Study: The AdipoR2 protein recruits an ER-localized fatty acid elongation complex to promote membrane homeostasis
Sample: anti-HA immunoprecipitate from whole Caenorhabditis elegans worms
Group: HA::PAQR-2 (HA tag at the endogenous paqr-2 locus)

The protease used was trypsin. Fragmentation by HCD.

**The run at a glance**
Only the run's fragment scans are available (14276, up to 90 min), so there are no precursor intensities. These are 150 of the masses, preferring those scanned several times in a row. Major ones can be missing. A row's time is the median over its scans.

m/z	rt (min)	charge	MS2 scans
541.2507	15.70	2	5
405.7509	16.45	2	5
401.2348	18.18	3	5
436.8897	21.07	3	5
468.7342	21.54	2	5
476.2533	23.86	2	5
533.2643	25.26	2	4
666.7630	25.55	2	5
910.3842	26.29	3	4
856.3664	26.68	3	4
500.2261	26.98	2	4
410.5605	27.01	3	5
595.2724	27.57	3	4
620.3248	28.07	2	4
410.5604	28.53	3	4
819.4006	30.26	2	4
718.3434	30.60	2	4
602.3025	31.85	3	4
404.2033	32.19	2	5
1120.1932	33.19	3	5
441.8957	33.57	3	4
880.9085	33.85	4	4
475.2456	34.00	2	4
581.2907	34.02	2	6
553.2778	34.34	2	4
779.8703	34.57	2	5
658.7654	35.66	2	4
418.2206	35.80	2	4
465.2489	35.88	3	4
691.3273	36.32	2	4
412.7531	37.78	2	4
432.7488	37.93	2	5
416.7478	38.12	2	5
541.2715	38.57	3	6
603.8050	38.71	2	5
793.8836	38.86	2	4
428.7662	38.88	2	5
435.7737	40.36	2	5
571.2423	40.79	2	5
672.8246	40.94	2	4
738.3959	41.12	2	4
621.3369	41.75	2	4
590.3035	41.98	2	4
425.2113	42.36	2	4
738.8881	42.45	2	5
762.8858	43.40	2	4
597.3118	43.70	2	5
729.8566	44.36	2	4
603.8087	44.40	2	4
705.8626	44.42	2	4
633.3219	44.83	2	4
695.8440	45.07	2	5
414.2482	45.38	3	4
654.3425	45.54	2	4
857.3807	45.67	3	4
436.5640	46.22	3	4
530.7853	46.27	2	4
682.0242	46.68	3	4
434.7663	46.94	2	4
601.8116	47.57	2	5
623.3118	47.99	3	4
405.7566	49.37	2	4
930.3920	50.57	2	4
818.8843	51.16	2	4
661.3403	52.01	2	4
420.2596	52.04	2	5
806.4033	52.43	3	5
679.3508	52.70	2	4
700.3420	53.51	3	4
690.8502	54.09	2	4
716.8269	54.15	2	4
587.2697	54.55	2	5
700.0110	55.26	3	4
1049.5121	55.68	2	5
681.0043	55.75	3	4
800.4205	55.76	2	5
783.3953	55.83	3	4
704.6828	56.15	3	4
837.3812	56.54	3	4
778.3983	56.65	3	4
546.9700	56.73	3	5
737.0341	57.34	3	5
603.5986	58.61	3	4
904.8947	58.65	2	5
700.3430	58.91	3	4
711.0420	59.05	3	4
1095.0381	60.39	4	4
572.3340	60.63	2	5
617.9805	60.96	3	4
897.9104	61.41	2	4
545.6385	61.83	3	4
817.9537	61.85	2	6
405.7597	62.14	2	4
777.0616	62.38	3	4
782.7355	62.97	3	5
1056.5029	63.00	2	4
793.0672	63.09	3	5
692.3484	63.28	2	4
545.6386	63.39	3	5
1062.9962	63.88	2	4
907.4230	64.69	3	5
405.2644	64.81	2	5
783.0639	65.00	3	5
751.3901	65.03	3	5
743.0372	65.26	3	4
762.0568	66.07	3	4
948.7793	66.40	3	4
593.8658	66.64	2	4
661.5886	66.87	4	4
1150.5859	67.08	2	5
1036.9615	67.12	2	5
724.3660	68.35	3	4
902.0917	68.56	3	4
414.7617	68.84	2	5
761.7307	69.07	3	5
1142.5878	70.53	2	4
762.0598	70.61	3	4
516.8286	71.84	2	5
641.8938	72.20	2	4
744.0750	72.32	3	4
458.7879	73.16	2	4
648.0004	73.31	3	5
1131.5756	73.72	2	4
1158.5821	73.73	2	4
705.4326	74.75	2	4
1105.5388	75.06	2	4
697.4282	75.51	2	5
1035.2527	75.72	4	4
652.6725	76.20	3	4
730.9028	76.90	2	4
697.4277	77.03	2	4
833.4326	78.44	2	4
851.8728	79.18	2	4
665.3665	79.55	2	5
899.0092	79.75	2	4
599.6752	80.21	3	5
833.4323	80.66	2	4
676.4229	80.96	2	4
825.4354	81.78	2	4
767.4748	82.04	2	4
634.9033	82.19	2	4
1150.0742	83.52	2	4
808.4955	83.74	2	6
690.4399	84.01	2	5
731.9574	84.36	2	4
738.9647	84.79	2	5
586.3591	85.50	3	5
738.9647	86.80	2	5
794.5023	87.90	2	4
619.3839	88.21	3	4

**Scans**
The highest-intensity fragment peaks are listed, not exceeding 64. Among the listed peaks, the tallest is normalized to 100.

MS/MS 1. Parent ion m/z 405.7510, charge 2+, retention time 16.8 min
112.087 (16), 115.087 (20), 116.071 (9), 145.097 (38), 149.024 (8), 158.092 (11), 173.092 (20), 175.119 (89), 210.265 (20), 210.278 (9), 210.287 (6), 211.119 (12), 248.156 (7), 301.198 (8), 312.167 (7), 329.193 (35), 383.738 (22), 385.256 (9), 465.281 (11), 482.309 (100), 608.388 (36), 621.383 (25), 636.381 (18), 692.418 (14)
Rank 1: TARPPLR, 0.95
Peak assignments:
175.119,y1
385.256,y3
482.309,y4
173.092,b2
329.193,b3
636.381,b6
158.092,y1-NH3
465.281,y4-NH3
621.383,y5-NH3
692.418,y6-NH3
312.167,b3-NH3
145.097,a2
301.198,a3
608.388,a6
112.087,imm R-NH3

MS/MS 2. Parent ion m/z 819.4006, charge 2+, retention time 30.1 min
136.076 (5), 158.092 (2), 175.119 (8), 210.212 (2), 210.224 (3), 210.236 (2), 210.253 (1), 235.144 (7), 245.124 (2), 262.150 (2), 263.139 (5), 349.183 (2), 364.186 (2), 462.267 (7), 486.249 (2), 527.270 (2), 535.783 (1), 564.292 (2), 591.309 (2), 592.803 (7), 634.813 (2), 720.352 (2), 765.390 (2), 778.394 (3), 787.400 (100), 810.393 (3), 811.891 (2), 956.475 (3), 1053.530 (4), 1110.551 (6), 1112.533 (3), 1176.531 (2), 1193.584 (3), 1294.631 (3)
Rank 1: VYTM(+15.99)GPPREELSSR, 0.99
Peak assignments:
175.119,y1
262.150,y2
349.183,y3
462.267,y4
591.309,y5
720.352,y6
535.783,y9(2+)
564.292,y10(2+)
263.139,b2
364.186,b3
1176.531,b10
158.092,y1-NH3
956.475,y8-NH3
1053.530,y9-NH3
527.270,y9-NH3(2+)
1110.551,y10-NH3
1112.533,b10-CH4SO
235.144,a2
787.400,p-CH4SO(2+)
810.393,p-H2O(2+)
136.076,imm Y

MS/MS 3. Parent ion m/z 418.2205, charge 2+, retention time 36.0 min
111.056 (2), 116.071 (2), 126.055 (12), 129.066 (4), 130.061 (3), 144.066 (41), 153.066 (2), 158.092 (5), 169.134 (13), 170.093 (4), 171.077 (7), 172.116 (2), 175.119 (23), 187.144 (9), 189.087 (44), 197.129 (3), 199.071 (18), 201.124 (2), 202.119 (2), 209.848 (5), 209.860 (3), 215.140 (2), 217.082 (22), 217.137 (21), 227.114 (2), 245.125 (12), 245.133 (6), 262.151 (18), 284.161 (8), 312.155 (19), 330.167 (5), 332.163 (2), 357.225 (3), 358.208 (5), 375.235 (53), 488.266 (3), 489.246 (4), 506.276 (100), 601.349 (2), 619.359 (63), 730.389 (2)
Rank 1: DTLMISR, 0.99
Peak assignments:
175.119,y1
262.151,y2
375.235,y3
506.276,y4
619.359,y5
217.082,b2
330.167,b3
158.092,y1-NH3
245.125,y2-NH3
357.225,y3-H2O
358.208,y3-NH3
488.266,y4-H2O
489.246,y4-NH3
601.349,y5-H2O
199.071,b2-H2O
312.155,b3-H2O
189.087,a2
187.144,int(TL-CO)
197.129,int(TL-H2O)
201.124,int(IS)
215.140,int(TL)
217.137,int(LM-CO)
245.133,int(LM)
332.163,int(MIS)

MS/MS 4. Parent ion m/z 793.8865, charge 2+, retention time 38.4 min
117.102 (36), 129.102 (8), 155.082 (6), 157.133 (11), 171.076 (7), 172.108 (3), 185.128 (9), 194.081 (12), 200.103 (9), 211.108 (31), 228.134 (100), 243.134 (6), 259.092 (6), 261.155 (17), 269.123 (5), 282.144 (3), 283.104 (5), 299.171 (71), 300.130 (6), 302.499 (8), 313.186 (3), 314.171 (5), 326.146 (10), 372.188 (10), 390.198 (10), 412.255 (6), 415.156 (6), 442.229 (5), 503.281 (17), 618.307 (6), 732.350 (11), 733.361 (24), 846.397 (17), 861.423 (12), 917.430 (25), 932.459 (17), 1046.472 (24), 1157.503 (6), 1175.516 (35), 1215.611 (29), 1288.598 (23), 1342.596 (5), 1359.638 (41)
Rank 1: VQALEEANNDLENK, 0.99
From: Keratin, type I cytoskeletal 9 (KRT9, P35527, Homo sapiens) (or a close relative), a common contaminant
Peak assignments:
261.155,y2
390.198,y3
503.281,y4
618.307,y5
732.350,y6
846.397,y7
917.430,y8
1046.472,y9
1175.516,y10
1288.598,y11
1359.638,y12
228.134,b2
299.171,b3
412.255,b4
129.102,y1-H2O
372.188,y3-H2O
1157.503,y10-H2O
211.108,b2-NH3
282.144,b3-NH3
157.133,int(AL-CO)
172.108,int(QA-CO)
185.128,int(AL)
200.103,int(QA)
243.134,int(LE)
259.092,int(EE)
300.130,int(ANN)
313.186,int(QAL)
314.171,int(ALE)
415.156,int(ANND)
442.229,int(QALE)

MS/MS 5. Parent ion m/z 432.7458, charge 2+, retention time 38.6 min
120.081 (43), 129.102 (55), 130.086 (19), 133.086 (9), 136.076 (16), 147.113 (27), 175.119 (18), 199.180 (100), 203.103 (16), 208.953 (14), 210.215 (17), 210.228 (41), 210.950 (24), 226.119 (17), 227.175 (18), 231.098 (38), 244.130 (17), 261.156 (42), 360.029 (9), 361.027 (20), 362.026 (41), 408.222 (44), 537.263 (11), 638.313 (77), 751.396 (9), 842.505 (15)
Rank 1: LLTEFNK, 0.99
From: Serpin B3 (SERPINB3, P29508, Homo sapiens) (or a close relative)
Peak assignments:
147.113,y1
261.156,y2
408.222,y3
537.263,y4
638.313,y5
751.396,y6
227.175,b2
129.102,y1-H2O
130.086,y1-NH3
244.130,y2-NH3
199.180,a2
203.103,int(TE-CO)
231.098,int(TE)
120.081,imm F

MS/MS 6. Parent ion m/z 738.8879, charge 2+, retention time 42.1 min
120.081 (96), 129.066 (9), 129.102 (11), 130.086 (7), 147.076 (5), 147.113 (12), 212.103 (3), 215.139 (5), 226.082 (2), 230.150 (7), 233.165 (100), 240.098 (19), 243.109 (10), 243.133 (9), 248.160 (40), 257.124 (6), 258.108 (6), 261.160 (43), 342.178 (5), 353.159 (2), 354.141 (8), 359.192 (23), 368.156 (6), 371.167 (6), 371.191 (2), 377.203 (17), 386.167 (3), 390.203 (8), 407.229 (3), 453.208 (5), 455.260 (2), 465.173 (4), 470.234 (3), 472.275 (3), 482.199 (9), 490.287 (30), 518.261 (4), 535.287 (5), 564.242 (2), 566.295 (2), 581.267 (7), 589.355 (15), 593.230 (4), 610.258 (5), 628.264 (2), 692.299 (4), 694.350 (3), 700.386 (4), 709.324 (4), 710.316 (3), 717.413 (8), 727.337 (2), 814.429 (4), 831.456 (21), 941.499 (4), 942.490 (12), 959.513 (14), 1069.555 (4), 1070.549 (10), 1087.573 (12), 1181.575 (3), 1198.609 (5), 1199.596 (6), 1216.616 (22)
Rank 1: FLEQQNQVLETK, 0.99
From: Keratin, type II cytoskeletal 73 (KRT73, Q86Y46, Homo sapiens) (or a close relative), a common contaminant
Peak assignments:
147.113,y1
248.160,y2
377.203,y3
490.287,y4
589.355,y5
717.413,y6
831.456,y7
959.513,y8
1087.573,y9
1216.616,y10
261.160,b2
390.203,b3
518.261,b4
129.102,y1-H2O
130.086,y1-NH3
230.150,y2-H2O
359.192,y3-H2O
472.275,y4-H2O
700.386,y6-NH3
814.429,y7-NH3
407.229,y7-H2O(2+)
941.499,y8-H2O
942.490,y8-NH3
1069.555,y9-H2O
1070.549,y9-NH3
535.287,y9-H2O(2+)
1198.609,y10-H2O
1199.596,y10-NH3
233.165,a2
215.139,int(LE-CO)
240.098,int(EQ-H2O)
243.109,int(QN)
243.133,int(LE)
257.124,int(QQ)
258.108,int(EQ)
342.178,int(NQV)
368.156,int(EQQ-H2O)
371.167,int(QQN)
371.191,int(LEQ)
386.167,int(EQQ)
455.260,int(NQVL)
470.234,int(QNQV)
120.081,imm F

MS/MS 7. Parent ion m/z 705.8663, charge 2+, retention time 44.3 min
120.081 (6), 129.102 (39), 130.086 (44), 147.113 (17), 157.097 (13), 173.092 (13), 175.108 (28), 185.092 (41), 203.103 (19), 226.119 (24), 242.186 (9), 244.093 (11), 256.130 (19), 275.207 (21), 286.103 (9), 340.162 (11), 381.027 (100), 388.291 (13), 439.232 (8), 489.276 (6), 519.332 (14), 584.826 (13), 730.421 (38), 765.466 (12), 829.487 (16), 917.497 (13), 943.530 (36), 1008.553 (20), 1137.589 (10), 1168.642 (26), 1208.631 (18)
Rank 1: TTAENEFVMLKK, 0.99
From: Keratin, type II cytoskeletal 5 (KRT5, P13647, Homo sapiens) (or a close relative), a common contaminant
Peak assignments:
147.113,y1
275.207,y2
388.291,y3
519.332,y4
765.466,y6
1008.553,y8
1137.589,y9
1208.631,y10
203.103,b2
129.102,y1-H2O
130.086,y1-NH3
185.092,b2-H2O
256.130,b3-H2O
175.108,a2
173.092,int(TA)
242.186,int(LK)
244.093,int(EN)
120.081,imm F

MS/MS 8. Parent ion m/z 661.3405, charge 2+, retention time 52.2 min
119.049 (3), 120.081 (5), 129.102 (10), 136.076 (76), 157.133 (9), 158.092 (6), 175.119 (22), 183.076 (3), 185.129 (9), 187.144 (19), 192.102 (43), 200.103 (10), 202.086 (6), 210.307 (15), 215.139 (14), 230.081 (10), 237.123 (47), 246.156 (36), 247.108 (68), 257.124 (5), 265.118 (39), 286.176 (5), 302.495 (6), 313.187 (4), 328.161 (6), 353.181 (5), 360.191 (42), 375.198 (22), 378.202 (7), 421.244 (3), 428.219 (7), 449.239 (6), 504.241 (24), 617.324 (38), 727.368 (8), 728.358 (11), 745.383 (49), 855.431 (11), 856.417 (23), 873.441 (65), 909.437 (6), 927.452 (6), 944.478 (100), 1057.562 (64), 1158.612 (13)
Rank 1: YTLAQQLEEAR, 0.99
From: Paramyosin (unc-15, P10567, Caenorhabditis elegans)
Peak assignments:
175.119,y1
246.156,y2
375.198,y3
504.241,y4
617.324,y5
745.383,y6
873.441,y7
944.478,y8
1057.562,y9
1158.612,y10
265.118,b2
378.202,b3
449.239,b4
158.092,y1-NH3
727.368,y6-H2O
728.358,y6-NH3
855.431,y7-H2O
856.417,y7-NH3
428.219,y7-H2O(2+)
927.452,y8-NH3
247.108,b2-H2O
360.191,b3-H2O
237.123,a2
421.244,a4
157.133,int(LA-CO)
185.129,int(LA)
187.144,int(TL-CO)
200.103,int(AQ)
215.139,int(TL)
257.124,int(QQ)
286.176,int(TLA)
313.187,int(LAQ)
328.161,int(AQQ)
136.076,imm Y

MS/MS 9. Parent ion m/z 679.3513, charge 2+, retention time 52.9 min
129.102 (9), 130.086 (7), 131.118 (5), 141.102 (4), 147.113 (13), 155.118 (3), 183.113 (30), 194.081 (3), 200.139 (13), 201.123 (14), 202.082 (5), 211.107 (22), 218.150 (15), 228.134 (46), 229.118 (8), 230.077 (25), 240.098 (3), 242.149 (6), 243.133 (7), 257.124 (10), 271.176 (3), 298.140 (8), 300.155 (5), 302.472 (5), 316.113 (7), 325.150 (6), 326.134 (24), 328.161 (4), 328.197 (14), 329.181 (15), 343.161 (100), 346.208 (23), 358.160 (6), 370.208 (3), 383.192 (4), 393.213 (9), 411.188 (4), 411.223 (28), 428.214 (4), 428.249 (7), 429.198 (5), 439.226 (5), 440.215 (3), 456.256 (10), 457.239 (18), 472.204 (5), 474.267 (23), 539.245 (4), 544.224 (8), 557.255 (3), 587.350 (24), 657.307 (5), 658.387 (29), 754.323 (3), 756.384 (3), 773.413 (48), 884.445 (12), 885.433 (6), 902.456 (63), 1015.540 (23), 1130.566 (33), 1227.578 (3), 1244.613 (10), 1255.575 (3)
Rank 1: LNDLEDALQQAK, 0.99
From: Keratin, type II cytoskeletal 1 (KRT1, P04264, Homo sapiens) (or a close relative), a common contaminant
Peak assignments:
147.113,y1
218.150,y2
346.208,y3
474.267,y4
587.350,y5
658.387,y6
773.413,y7
902.456,y8
1015.540,y9
1130.566,y10
1244.613,y11
228.134,b2
343.161,b3
129.102,y1-H2O
130.086,y1-NH3
201.123,y2-NH3
328.197,y3-H2O
329.181,y3-NH3
456.256,y4-H2O
457.239,y4-NH3
756.384,y7-NH3
885.433,y8-NH3
1227.578,y11-NH3
211.107,b2-NH3
325.150,b3-H2O
326.134,b3-NH3
754.323,b7-NH3
200.139,a2
202.082,int(ND-CO)
229.118,int(DL)
230.077,int(ND)
242.149,int(LQ)
243.133,int(LE)
257.124,int(QQ)
300.155,int(DAL)
316.113,int(EDA)
328.161,int(QQA)
358.160,int(DLE)
370.208,int(LQQ)
428.214,int(DALQ)
429.198,int(LEDA)
472.204,int(NDLE)

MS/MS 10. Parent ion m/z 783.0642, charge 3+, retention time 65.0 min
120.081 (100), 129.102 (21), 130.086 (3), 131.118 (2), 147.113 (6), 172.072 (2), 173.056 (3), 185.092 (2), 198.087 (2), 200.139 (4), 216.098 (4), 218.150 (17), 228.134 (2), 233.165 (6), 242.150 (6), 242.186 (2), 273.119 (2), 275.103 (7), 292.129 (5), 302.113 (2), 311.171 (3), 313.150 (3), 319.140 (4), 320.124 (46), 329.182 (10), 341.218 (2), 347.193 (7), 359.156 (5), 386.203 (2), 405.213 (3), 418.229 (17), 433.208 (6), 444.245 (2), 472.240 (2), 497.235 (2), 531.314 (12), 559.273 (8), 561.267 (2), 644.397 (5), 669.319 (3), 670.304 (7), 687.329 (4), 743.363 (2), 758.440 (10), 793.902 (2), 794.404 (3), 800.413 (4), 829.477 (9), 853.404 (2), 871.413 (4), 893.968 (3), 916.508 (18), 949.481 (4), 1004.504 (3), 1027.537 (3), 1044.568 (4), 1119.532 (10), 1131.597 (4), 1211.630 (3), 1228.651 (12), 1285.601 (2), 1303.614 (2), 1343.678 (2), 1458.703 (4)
Rank 1: N(+0.98)GFIQSLKDDPSQSANLLAEAK, 0.98
From: Immunoglobulin G-binding protein A (spa, P38507, Staphylococcus aureus), a common contaminant
Peak assignments:
147.113,y1
218.150,y2
347.193,y3
418.229,y4
531.314,y5
644.397,y6
758.440,y7
829.477,y8
916.508,y9
1044.568,y10
1131.597,y11
1228.651,y12
1343.678,y13
1458.703,y14
793.902,y15(2+)
893.968,y17(2+)
173.056,b2
320.124,b3
433.208,b4
561.267,b5
1004.504,b9
1119.532,b10
1303.614,b12
129.102,y1-H2O
130.086,y1-NH3
200.139,y2-H2O
329.182,y3-H2O
1027.537,y10-NH3
1211.630,y12-NH3
949.481,y18-NH3(2+)
302.113,b3-H2O
1285.601,b12-H2O
292.129,a3
405.213,a4
185.092,int(PS)
198.087,int(QS-H2O)
216.098,int(QS)
228.134,int(NL)
242.150,int(IQ)
242.186,int(LK)
273.119,int(SAN)
313.150,int(PSQ)
341.218,int(NLL)
359.156,int(KDD)
386.203,int(SANL)
444.245,int(SLKD)
472.240,int(LKDD)
120.081,imm F
794.404,y15(2+)+i

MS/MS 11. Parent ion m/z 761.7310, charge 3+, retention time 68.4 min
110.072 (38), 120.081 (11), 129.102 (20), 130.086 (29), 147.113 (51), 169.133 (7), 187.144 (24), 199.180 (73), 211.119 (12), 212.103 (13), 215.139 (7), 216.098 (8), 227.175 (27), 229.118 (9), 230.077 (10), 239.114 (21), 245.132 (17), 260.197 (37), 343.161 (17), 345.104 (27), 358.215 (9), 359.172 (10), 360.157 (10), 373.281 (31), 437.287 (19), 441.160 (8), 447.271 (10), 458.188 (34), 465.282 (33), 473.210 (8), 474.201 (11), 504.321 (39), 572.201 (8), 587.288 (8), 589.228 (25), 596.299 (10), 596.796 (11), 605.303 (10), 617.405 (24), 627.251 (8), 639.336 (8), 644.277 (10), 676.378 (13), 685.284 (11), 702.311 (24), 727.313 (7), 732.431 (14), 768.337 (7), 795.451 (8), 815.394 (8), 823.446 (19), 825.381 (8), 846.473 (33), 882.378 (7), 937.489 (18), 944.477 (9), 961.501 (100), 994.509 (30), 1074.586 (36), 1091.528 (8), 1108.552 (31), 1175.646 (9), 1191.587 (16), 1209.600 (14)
Rank 1: IITHPNFNGNTLDNDIMLIK, 0.99
From: Trypsin (P00761, Sus scrofa), a common contaminant
Peak assignments:
147.113,y1
260.197,y2
373.281,y3
187.144,y3(2+)
504.321,y4
617.405,y5
732.431,y6
846.473,y7
961.501,y8
1074.586,y9
227.175,b2
465.282,b4
676.378,b6
823.446,b7
937.489,b8
994.509,b9
1108.552,b10
1209.600,b11
605.303,b11(2+)
129.102,y1-H2O
130.086,y1-NH3
944.477,y8-NH3
447.271,b4-H2O
1091.528,b10-NH3
1191.587,b11-H2O
596.299,b11-H2O(2+)
596.796,b11-NH3(2+)
825.381,b15-NH3(2+)
199.180,a2
437.287,a4
795.451,a7
211.119,int(TH-CO)
212.103,int(PN)
215.139,int(IT)
216.098,int(NT)
229.118,int(LD)
230.077,int(DN)
239.114,int(TH)
245.132,int(IM)
343.161,int(LDN)
345.104,int(DND)
358.215,int(IML)
359.172,int(PNF)
360.157,int(DIM)
458.188,int(LDND)
474.201,int(NDIM)
644.277,int(PNFNGN)
110.072,imm H
120.081,imm F

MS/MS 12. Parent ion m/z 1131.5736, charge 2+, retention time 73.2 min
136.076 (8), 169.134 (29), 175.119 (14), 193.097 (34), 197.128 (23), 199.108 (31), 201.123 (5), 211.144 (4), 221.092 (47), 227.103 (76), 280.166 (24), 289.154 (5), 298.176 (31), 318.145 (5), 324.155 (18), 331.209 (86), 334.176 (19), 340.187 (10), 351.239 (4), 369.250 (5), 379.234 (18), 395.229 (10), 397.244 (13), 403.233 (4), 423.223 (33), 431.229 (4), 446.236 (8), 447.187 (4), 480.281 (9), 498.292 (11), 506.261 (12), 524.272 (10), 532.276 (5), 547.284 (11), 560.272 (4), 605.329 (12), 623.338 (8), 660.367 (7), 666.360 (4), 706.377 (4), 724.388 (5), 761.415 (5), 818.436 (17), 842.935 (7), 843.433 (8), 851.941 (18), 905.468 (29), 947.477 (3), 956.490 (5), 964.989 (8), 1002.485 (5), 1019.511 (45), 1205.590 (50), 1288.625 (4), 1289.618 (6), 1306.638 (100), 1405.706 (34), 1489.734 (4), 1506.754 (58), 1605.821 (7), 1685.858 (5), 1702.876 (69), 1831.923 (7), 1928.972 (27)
Rank 1: GYLPEPVTVTWNSGTLTN(+0.98)GVR, 0.99
Peak assignments:
175.119,y1
331.209,y3
446.236,y4
547.284,y5
660.367,y6
761.415,y7
818.436,y8
905.468,y9
1019.511,y10
1205.590,y11
1306.638,y12
1405.706,y13
1506.754,y14
1605.821,y15
1702.876,y16
851.941,y16(2+)
1831.923,y17
1928.972,y18
964.989,y18(2+)
221.092,b2
334.176,b3
431.229,b4
560.272,b5
1002.485,y10-NH3
1288.625,y12-H2O
1289.618,y12-NH3
1489.734,y14-NH3
1685.858,y16-NH3
842.935,y16-H2O(2+)
843.433,y16-NH3(2+)
193.097,a2
403.233,a4
532.276,a5
169.134,int(PV-CO)
197.128,int(PV)
199.108,int(PE-CO)
201.123,int(VT)
211.144,int(LP)
227.103,int(PE)
280.166,int(PVT-H2O)
298.176,int(PVT)
324.155,int(PEP)
340.187,int(LPE)
397.244,int(PVTV)
423.223,int(PEPV)
498.292,int(PVTVT)
524.272,int(PEPVT)
623.338,int(PEPVTV)
136.076,imm Y

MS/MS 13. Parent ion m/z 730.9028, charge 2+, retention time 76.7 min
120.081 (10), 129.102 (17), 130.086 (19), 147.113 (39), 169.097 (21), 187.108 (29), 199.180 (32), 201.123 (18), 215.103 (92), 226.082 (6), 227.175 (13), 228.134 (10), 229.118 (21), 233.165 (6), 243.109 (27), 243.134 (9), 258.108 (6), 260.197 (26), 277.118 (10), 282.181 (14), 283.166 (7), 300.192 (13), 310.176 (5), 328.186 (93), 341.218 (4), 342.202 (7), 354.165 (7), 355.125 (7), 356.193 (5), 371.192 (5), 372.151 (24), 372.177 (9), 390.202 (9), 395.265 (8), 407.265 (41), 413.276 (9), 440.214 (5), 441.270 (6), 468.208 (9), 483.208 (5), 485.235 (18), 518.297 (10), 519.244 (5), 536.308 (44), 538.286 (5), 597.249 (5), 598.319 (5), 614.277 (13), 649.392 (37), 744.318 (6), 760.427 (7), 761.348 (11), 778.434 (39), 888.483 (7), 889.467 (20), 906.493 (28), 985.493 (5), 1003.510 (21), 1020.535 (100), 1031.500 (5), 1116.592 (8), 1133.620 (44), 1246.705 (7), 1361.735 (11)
Rank 1: VDLLNQEIEFLK, 0.99
From: Keratin, type II cytoskeletal 2 epidermal (KRT2, P35908, Homo sapiens) (or a close relative), a common contaminant
Peak assignments:
147.113,y1
260.197,y2
407.265,y3
536.308,y4
649.392,y5
778.434,y6
906.493,y7
1020.535,y8
1133.620,y9
1246.705,y10
1361.735,y11
215.103,b2
328.186,b3
441.270,b4
129.102,y1-H2O
130.086,y1-NH3
518.297,y4-H2O
760.427,y6-H2O
888.483,y7-H2O
889.467,y7-NH3
1003.510,y8-NH3
1116.592,y9-NH3
310.176,b3-H2O
538.286,b5-NH3
187.108,a2
300.192,a3
413.276,a4
199.180,int(LL-CO)
201.123,int(DL-CO)
227.175,int(LL)
228.134,int(LN)
229.118,int(DL)
243.109,int(NQ)
243.134,int(EI)
258.108,int(QE)
277.118,int(EF)
341.218,int(LLN)
342.202,int(DLL)
354.165,int(EIE-H2O)
356.193,int(LNQ)
371.192,int(QEI)
372.151,int(NQE)
372.177,int(EIE)
390.202,int(IEF)
485.235,int(LNQE)
519.244,int(EIEF)
120.081,imm F

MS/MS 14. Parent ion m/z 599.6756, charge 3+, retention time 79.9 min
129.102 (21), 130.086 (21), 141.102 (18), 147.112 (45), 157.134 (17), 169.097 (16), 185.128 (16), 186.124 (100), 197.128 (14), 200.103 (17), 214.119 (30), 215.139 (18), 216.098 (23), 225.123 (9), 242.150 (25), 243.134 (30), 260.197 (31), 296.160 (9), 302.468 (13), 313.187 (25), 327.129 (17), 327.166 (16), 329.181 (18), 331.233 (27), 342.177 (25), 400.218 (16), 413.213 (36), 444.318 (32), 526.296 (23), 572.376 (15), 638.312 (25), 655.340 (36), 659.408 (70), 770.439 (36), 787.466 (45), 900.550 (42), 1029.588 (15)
Rank 1: NVQALEIELQSQLALK, 0.99
From: Keratin, type I cytoskeletal 10 (KRT10, P13645, Homo sapiens) (or a close relative), a common contaminant
Peak assignments:
147.112,y1
260.197,y2
331.233,y3
444.318,y4
572.376,y5
659.408,y6
787.466,y7
900.550,y8
1029.588,y9
214.119,b2
342.177,b3
413.213,b4
526.296,b5
655.340,b6
129.102,y1-H2O
130.086,y1-NH3
770.439,y7-NH3
638.312,b6-NH3
186.124,a2
157.134,int(AL-CO)
185.128,int(AL)
200.103,int(QA)
215.139,int(LE-CO)
216.098,int(QS)
225.123,int(LE-H2O)
242.150,int(LQ)
243.134,int(LE)
313.187,int(QAL)
329.181,int(LQS)
400.218,int(SQLA)

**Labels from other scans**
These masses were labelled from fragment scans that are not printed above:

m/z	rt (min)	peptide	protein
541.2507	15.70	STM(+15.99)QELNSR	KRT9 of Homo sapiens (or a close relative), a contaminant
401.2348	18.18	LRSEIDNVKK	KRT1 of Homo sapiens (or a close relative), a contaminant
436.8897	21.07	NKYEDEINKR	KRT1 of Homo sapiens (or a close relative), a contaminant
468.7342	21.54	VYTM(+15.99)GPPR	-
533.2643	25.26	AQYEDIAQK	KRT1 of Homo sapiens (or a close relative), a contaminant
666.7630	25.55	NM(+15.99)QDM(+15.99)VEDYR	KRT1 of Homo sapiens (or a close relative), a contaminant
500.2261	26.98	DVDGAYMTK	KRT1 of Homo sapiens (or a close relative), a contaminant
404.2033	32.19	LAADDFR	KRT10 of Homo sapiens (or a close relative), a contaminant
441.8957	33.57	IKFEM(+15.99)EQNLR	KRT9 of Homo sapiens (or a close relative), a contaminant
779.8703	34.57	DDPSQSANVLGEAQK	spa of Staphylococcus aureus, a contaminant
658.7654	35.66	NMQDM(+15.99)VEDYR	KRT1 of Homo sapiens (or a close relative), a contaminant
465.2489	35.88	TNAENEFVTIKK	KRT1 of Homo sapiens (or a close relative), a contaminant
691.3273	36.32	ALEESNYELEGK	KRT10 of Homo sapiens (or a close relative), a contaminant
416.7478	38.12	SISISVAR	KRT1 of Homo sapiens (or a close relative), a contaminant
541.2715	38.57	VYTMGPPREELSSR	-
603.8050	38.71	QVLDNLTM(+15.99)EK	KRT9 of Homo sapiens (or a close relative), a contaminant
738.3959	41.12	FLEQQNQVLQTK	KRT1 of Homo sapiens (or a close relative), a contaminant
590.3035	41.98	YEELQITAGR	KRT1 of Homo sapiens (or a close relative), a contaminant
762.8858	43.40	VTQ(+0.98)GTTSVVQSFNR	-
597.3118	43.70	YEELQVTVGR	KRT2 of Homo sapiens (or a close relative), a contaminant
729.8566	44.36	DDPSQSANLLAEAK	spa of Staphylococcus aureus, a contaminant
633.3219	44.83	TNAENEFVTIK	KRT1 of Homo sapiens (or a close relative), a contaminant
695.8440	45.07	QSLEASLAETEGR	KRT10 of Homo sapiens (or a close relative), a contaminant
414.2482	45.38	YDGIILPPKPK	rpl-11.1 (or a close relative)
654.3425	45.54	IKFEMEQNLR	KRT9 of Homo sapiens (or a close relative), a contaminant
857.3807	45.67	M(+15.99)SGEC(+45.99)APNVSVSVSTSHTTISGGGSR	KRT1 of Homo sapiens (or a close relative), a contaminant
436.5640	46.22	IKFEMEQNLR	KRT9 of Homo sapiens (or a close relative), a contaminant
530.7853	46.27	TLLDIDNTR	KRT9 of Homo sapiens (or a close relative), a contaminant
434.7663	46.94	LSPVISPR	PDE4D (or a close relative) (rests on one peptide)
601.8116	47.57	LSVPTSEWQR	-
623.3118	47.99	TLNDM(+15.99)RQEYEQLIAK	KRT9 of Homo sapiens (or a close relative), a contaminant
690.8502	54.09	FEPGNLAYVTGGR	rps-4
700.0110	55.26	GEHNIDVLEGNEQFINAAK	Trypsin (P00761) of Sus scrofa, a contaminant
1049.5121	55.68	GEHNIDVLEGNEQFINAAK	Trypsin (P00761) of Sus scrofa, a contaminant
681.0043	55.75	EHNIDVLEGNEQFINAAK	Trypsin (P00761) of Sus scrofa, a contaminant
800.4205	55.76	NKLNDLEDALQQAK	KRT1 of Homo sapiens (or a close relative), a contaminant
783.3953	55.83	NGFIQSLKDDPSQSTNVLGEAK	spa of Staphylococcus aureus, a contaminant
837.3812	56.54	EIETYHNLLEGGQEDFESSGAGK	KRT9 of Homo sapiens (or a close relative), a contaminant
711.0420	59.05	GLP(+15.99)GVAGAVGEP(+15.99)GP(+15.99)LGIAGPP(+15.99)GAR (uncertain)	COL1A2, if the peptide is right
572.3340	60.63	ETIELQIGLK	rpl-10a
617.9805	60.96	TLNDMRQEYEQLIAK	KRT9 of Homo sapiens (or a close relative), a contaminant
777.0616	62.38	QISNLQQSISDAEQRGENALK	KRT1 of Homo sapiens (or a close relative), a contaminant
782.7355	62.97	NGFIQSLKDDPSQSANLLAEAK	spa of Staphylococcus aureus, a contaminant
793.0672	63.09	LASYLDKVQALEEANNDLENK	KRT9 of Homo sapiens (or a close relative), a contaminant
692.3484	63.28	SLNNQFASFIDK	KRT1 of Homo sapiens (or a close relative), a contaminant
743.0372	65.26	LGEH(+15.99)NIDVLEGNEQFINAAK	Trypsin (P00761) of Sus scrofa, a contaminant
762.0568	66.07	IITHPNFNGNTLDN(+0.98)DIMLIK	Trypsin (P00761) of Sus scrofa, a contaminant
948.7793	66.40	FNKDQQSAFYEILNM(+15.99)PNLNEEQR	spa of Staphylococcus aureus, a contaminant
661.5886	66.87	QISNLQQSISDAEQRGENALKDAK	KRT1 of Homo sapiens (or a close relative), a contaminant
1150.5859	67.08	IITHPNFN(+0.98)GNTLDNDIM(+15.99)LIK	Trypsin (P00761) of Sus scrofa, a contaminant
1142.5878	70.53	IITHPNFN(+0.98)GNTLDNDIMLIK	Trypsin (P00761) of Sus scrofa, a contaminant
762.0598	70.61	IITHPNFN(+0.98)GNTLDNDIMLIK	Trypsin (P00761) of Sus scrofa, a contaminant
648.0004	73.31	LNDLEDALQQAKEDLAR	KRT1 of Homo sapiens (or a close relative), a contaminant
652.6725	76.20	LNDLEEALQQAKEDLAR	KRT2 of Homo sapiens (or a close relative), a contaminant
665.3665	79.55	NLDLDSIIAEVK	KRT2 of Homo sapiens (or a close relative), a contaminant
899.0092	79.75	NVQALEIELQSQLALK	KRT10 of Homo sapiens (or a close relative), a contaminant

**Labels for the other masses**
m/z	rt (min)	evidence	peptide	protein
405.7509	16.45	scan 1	TARPPLR	-
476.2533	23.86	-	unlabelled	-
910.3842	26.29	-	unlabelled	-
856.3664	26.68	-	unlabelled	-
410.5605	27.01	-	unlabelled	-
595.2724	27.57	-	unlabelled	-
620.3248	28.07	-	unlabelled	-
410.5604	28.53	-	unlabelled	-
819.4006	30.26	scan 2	VYTM(+15.99)GPPREELSSR	-
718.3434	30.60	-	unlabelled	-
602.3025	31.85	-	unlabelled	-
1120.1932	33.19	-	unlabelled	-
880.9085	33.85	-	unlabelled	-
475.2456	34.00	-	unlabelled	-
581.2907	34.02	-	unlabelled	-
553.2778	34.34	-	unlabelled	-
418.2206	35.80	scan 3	DTLMISR	-
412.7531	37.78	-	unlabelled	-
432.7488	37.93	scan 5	LLTEFNK	SERPINB3 (or a close relative)
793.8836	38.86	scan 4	VQALEEANNDLENK	KRT9 of Homo sapiens (or a close relative), a contaminant
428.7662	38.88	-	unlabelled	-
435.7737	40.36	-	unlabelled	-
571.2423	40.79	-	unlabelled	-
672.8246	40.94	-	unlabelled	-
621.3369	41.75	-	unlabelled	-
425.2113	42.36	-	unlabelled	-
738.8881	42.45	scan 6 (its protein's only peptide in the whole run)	FLEQQNQVLETK	KRT73 of Homo sapiens (or a close relative), a contaminant (rests on one peptide)
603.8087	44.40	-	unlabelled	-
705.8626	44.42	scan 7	TTAENEFVMLKK	KRT5 of Homo sapiens (or a close relative), a contaminant
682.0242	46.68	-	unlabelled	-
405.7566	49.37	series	likely an ethoxylated polymer, one of a series with steps of C2H4O	-
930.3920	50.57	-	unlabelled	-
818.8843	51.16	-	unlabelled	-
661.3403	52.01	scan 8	YTLAQQLEEAR	unc-15
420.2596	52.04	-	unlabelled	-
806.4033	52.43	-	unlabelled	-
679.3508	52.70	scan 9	LNDLEDALQQAK	KRT1 of Homo sapiens (or a close relative), a contaminant
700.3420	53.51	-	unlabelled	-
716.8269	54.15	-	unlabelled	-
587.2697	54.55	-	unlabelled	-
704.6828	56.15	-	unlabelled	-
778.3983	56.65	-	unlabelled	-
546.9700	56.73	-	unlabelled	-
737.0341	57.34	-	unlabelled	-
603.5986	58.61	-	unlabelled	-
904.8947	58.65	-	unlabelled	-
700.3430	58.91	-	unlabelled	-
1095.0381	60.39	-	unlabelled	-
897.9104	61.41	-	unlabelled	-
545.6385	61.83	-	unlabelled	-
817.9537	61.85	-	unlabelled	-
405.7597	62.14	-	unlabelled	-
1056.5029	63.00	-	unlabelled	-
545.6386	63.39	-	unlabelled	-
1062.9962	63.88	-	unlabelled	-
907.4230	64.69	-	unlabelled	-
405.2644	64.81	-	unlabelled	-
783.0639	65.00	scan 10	N(+0.98)GFIQSLKDDPSQSANLLAEAK	spa of Staphylococcus aureus, a contaminant
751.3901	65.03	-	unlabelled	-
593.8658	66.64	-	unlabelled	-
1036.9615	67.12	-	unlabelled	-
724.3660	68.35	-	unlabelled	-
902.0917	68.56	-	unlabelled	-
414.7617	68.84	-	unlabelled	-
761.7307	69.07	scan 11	IITHPNFNGNTLDNDIMLIK	Trypsin (P00761) of Sus scrofa, a contaminant
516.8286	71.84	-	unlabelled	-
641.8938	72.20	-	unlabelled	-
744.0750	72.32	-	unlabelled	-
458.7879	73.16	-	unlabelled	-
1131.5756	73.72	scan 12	GYLPEPVTVTWNSGTLTN(+0.98)GVR	-
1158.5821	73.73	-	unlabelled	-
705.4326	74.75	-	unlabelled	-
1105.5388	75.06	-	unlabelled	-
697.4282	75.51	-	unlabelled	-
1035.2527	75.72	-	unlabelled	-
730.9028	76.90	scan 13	VDLLNQEIEFLK	KRT2 of Homo sapiens (or a close relative), a contaminant
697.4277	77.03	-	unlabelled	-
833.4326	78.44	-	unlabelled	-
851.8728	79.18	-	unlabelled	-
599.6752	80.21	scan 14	NVQALEIELQSQLALK	KRT10 of Homo sapiens (or a close relative), a contaminant
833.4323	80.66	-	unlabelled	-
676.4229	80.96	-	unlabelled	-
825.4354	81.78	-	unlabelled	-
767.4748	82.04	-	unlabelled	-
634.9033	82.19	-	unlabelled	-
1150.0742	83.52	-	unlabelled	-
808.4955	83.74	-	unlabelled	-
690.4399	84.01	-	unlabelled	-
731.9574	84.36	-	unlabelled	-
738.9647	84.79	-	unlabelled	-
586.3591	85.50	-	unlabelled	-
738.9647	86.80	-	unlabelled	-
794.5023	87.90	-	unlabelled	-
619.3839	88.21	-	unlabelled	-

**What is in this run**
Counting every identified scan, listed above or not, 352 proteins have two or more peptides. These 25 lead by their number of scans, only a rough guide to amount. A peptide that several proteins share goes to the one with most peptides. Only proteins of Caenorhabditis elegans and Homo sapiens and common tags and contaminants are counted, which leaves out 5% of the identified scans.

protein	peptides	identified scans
Keratin, type II cytoskeletal 1 (KRT1, P04264, Homo sapiens), a common contaminant	63	323
Keratin, type I cytoskeletal 9 (KRT9, P35527, Homo sapiens), a common contaminant	46	216
Keratin, type I cytoskeletal 10 (KRT10, P13645, Homo sapiens), a common contaminant	52	171
Keratin, type II cytoskeletal 2 epidermal (KRT2, P35908, Homo sapiens), a common contaminant	48	135
Immunoglobulin G-binding protein A (spa, P38507, Staphylococcus aureus), a common contaminant	37	123
Trypsin (P00761, Sus scrofa), a common contaminant	21	121
Myosin-4 (unc-54, P02566, Caenorhabditis elegans)	64	84
Keratin, type II cytoskeletal 5 (KRT5, P13647, Homo sapiens), a common contaminant	33	67
Keratin, type I cytoskeletal 14 (KRT14, P02533, Homo sapiens), a common contaminant	28	65
Disorganized muscle protein 1 (dim-1, Q18066, Caenorhabditis elegans)	24	63
Dihydropyrimidine dehydrogenase [NADP(+)] (dpyd-1, Q18164, Caenorhabditis elegans)	29	44
Heat shock protein hsp-1 (hsp-1, P09446, Caenorhabditis elegans)	26	41
Paramyosin (unc-15, P10567, Caenorhabditis elegans)	27	38
Desmoplakin (DSP, P15924, Homo sapiens)	31	37
Keratin, type II cytoskeletal 6B (KRT6B, P04259, Homo sapiens), a common contaminant	21	37
Vitellogenin-5 (vit-5, P06125, Caenorhabditis elegans)	28	32
Vitellogenin-6 (vit-6, P18948, Caenorhabditis elegans)	24	30
Collagen alpha-1(I) chain (COL1A1, P02452, Homo sapiens)	14	30
Vitellogenin-2 (vit-2, P05690, Caenorhabditis elegans)	23	28
Actin-1 (act-1, P0DM41, Caenorhabditis elegans) (or a close relative)	12	27
Heat shock protein 90 (hsp-90, Q18688, Caenorhabditis elegans)	17	26
Elongation factor 2 (eef-2, P29691, Caenorhabditis elegans)	16	26
Keratin, type I cytoskeletal 16 (KRT16, P08779, Homo sapiens), a common contaminant	14	26
Sodium/potassium-transporting ATPase subunit alpha (eat-6, Q27461, Caenorhabditis elegans)	20	25
ATP synthase subunit beta, mitochondrial (atp-2, P46561, Caenorhabditis elegans)	14	25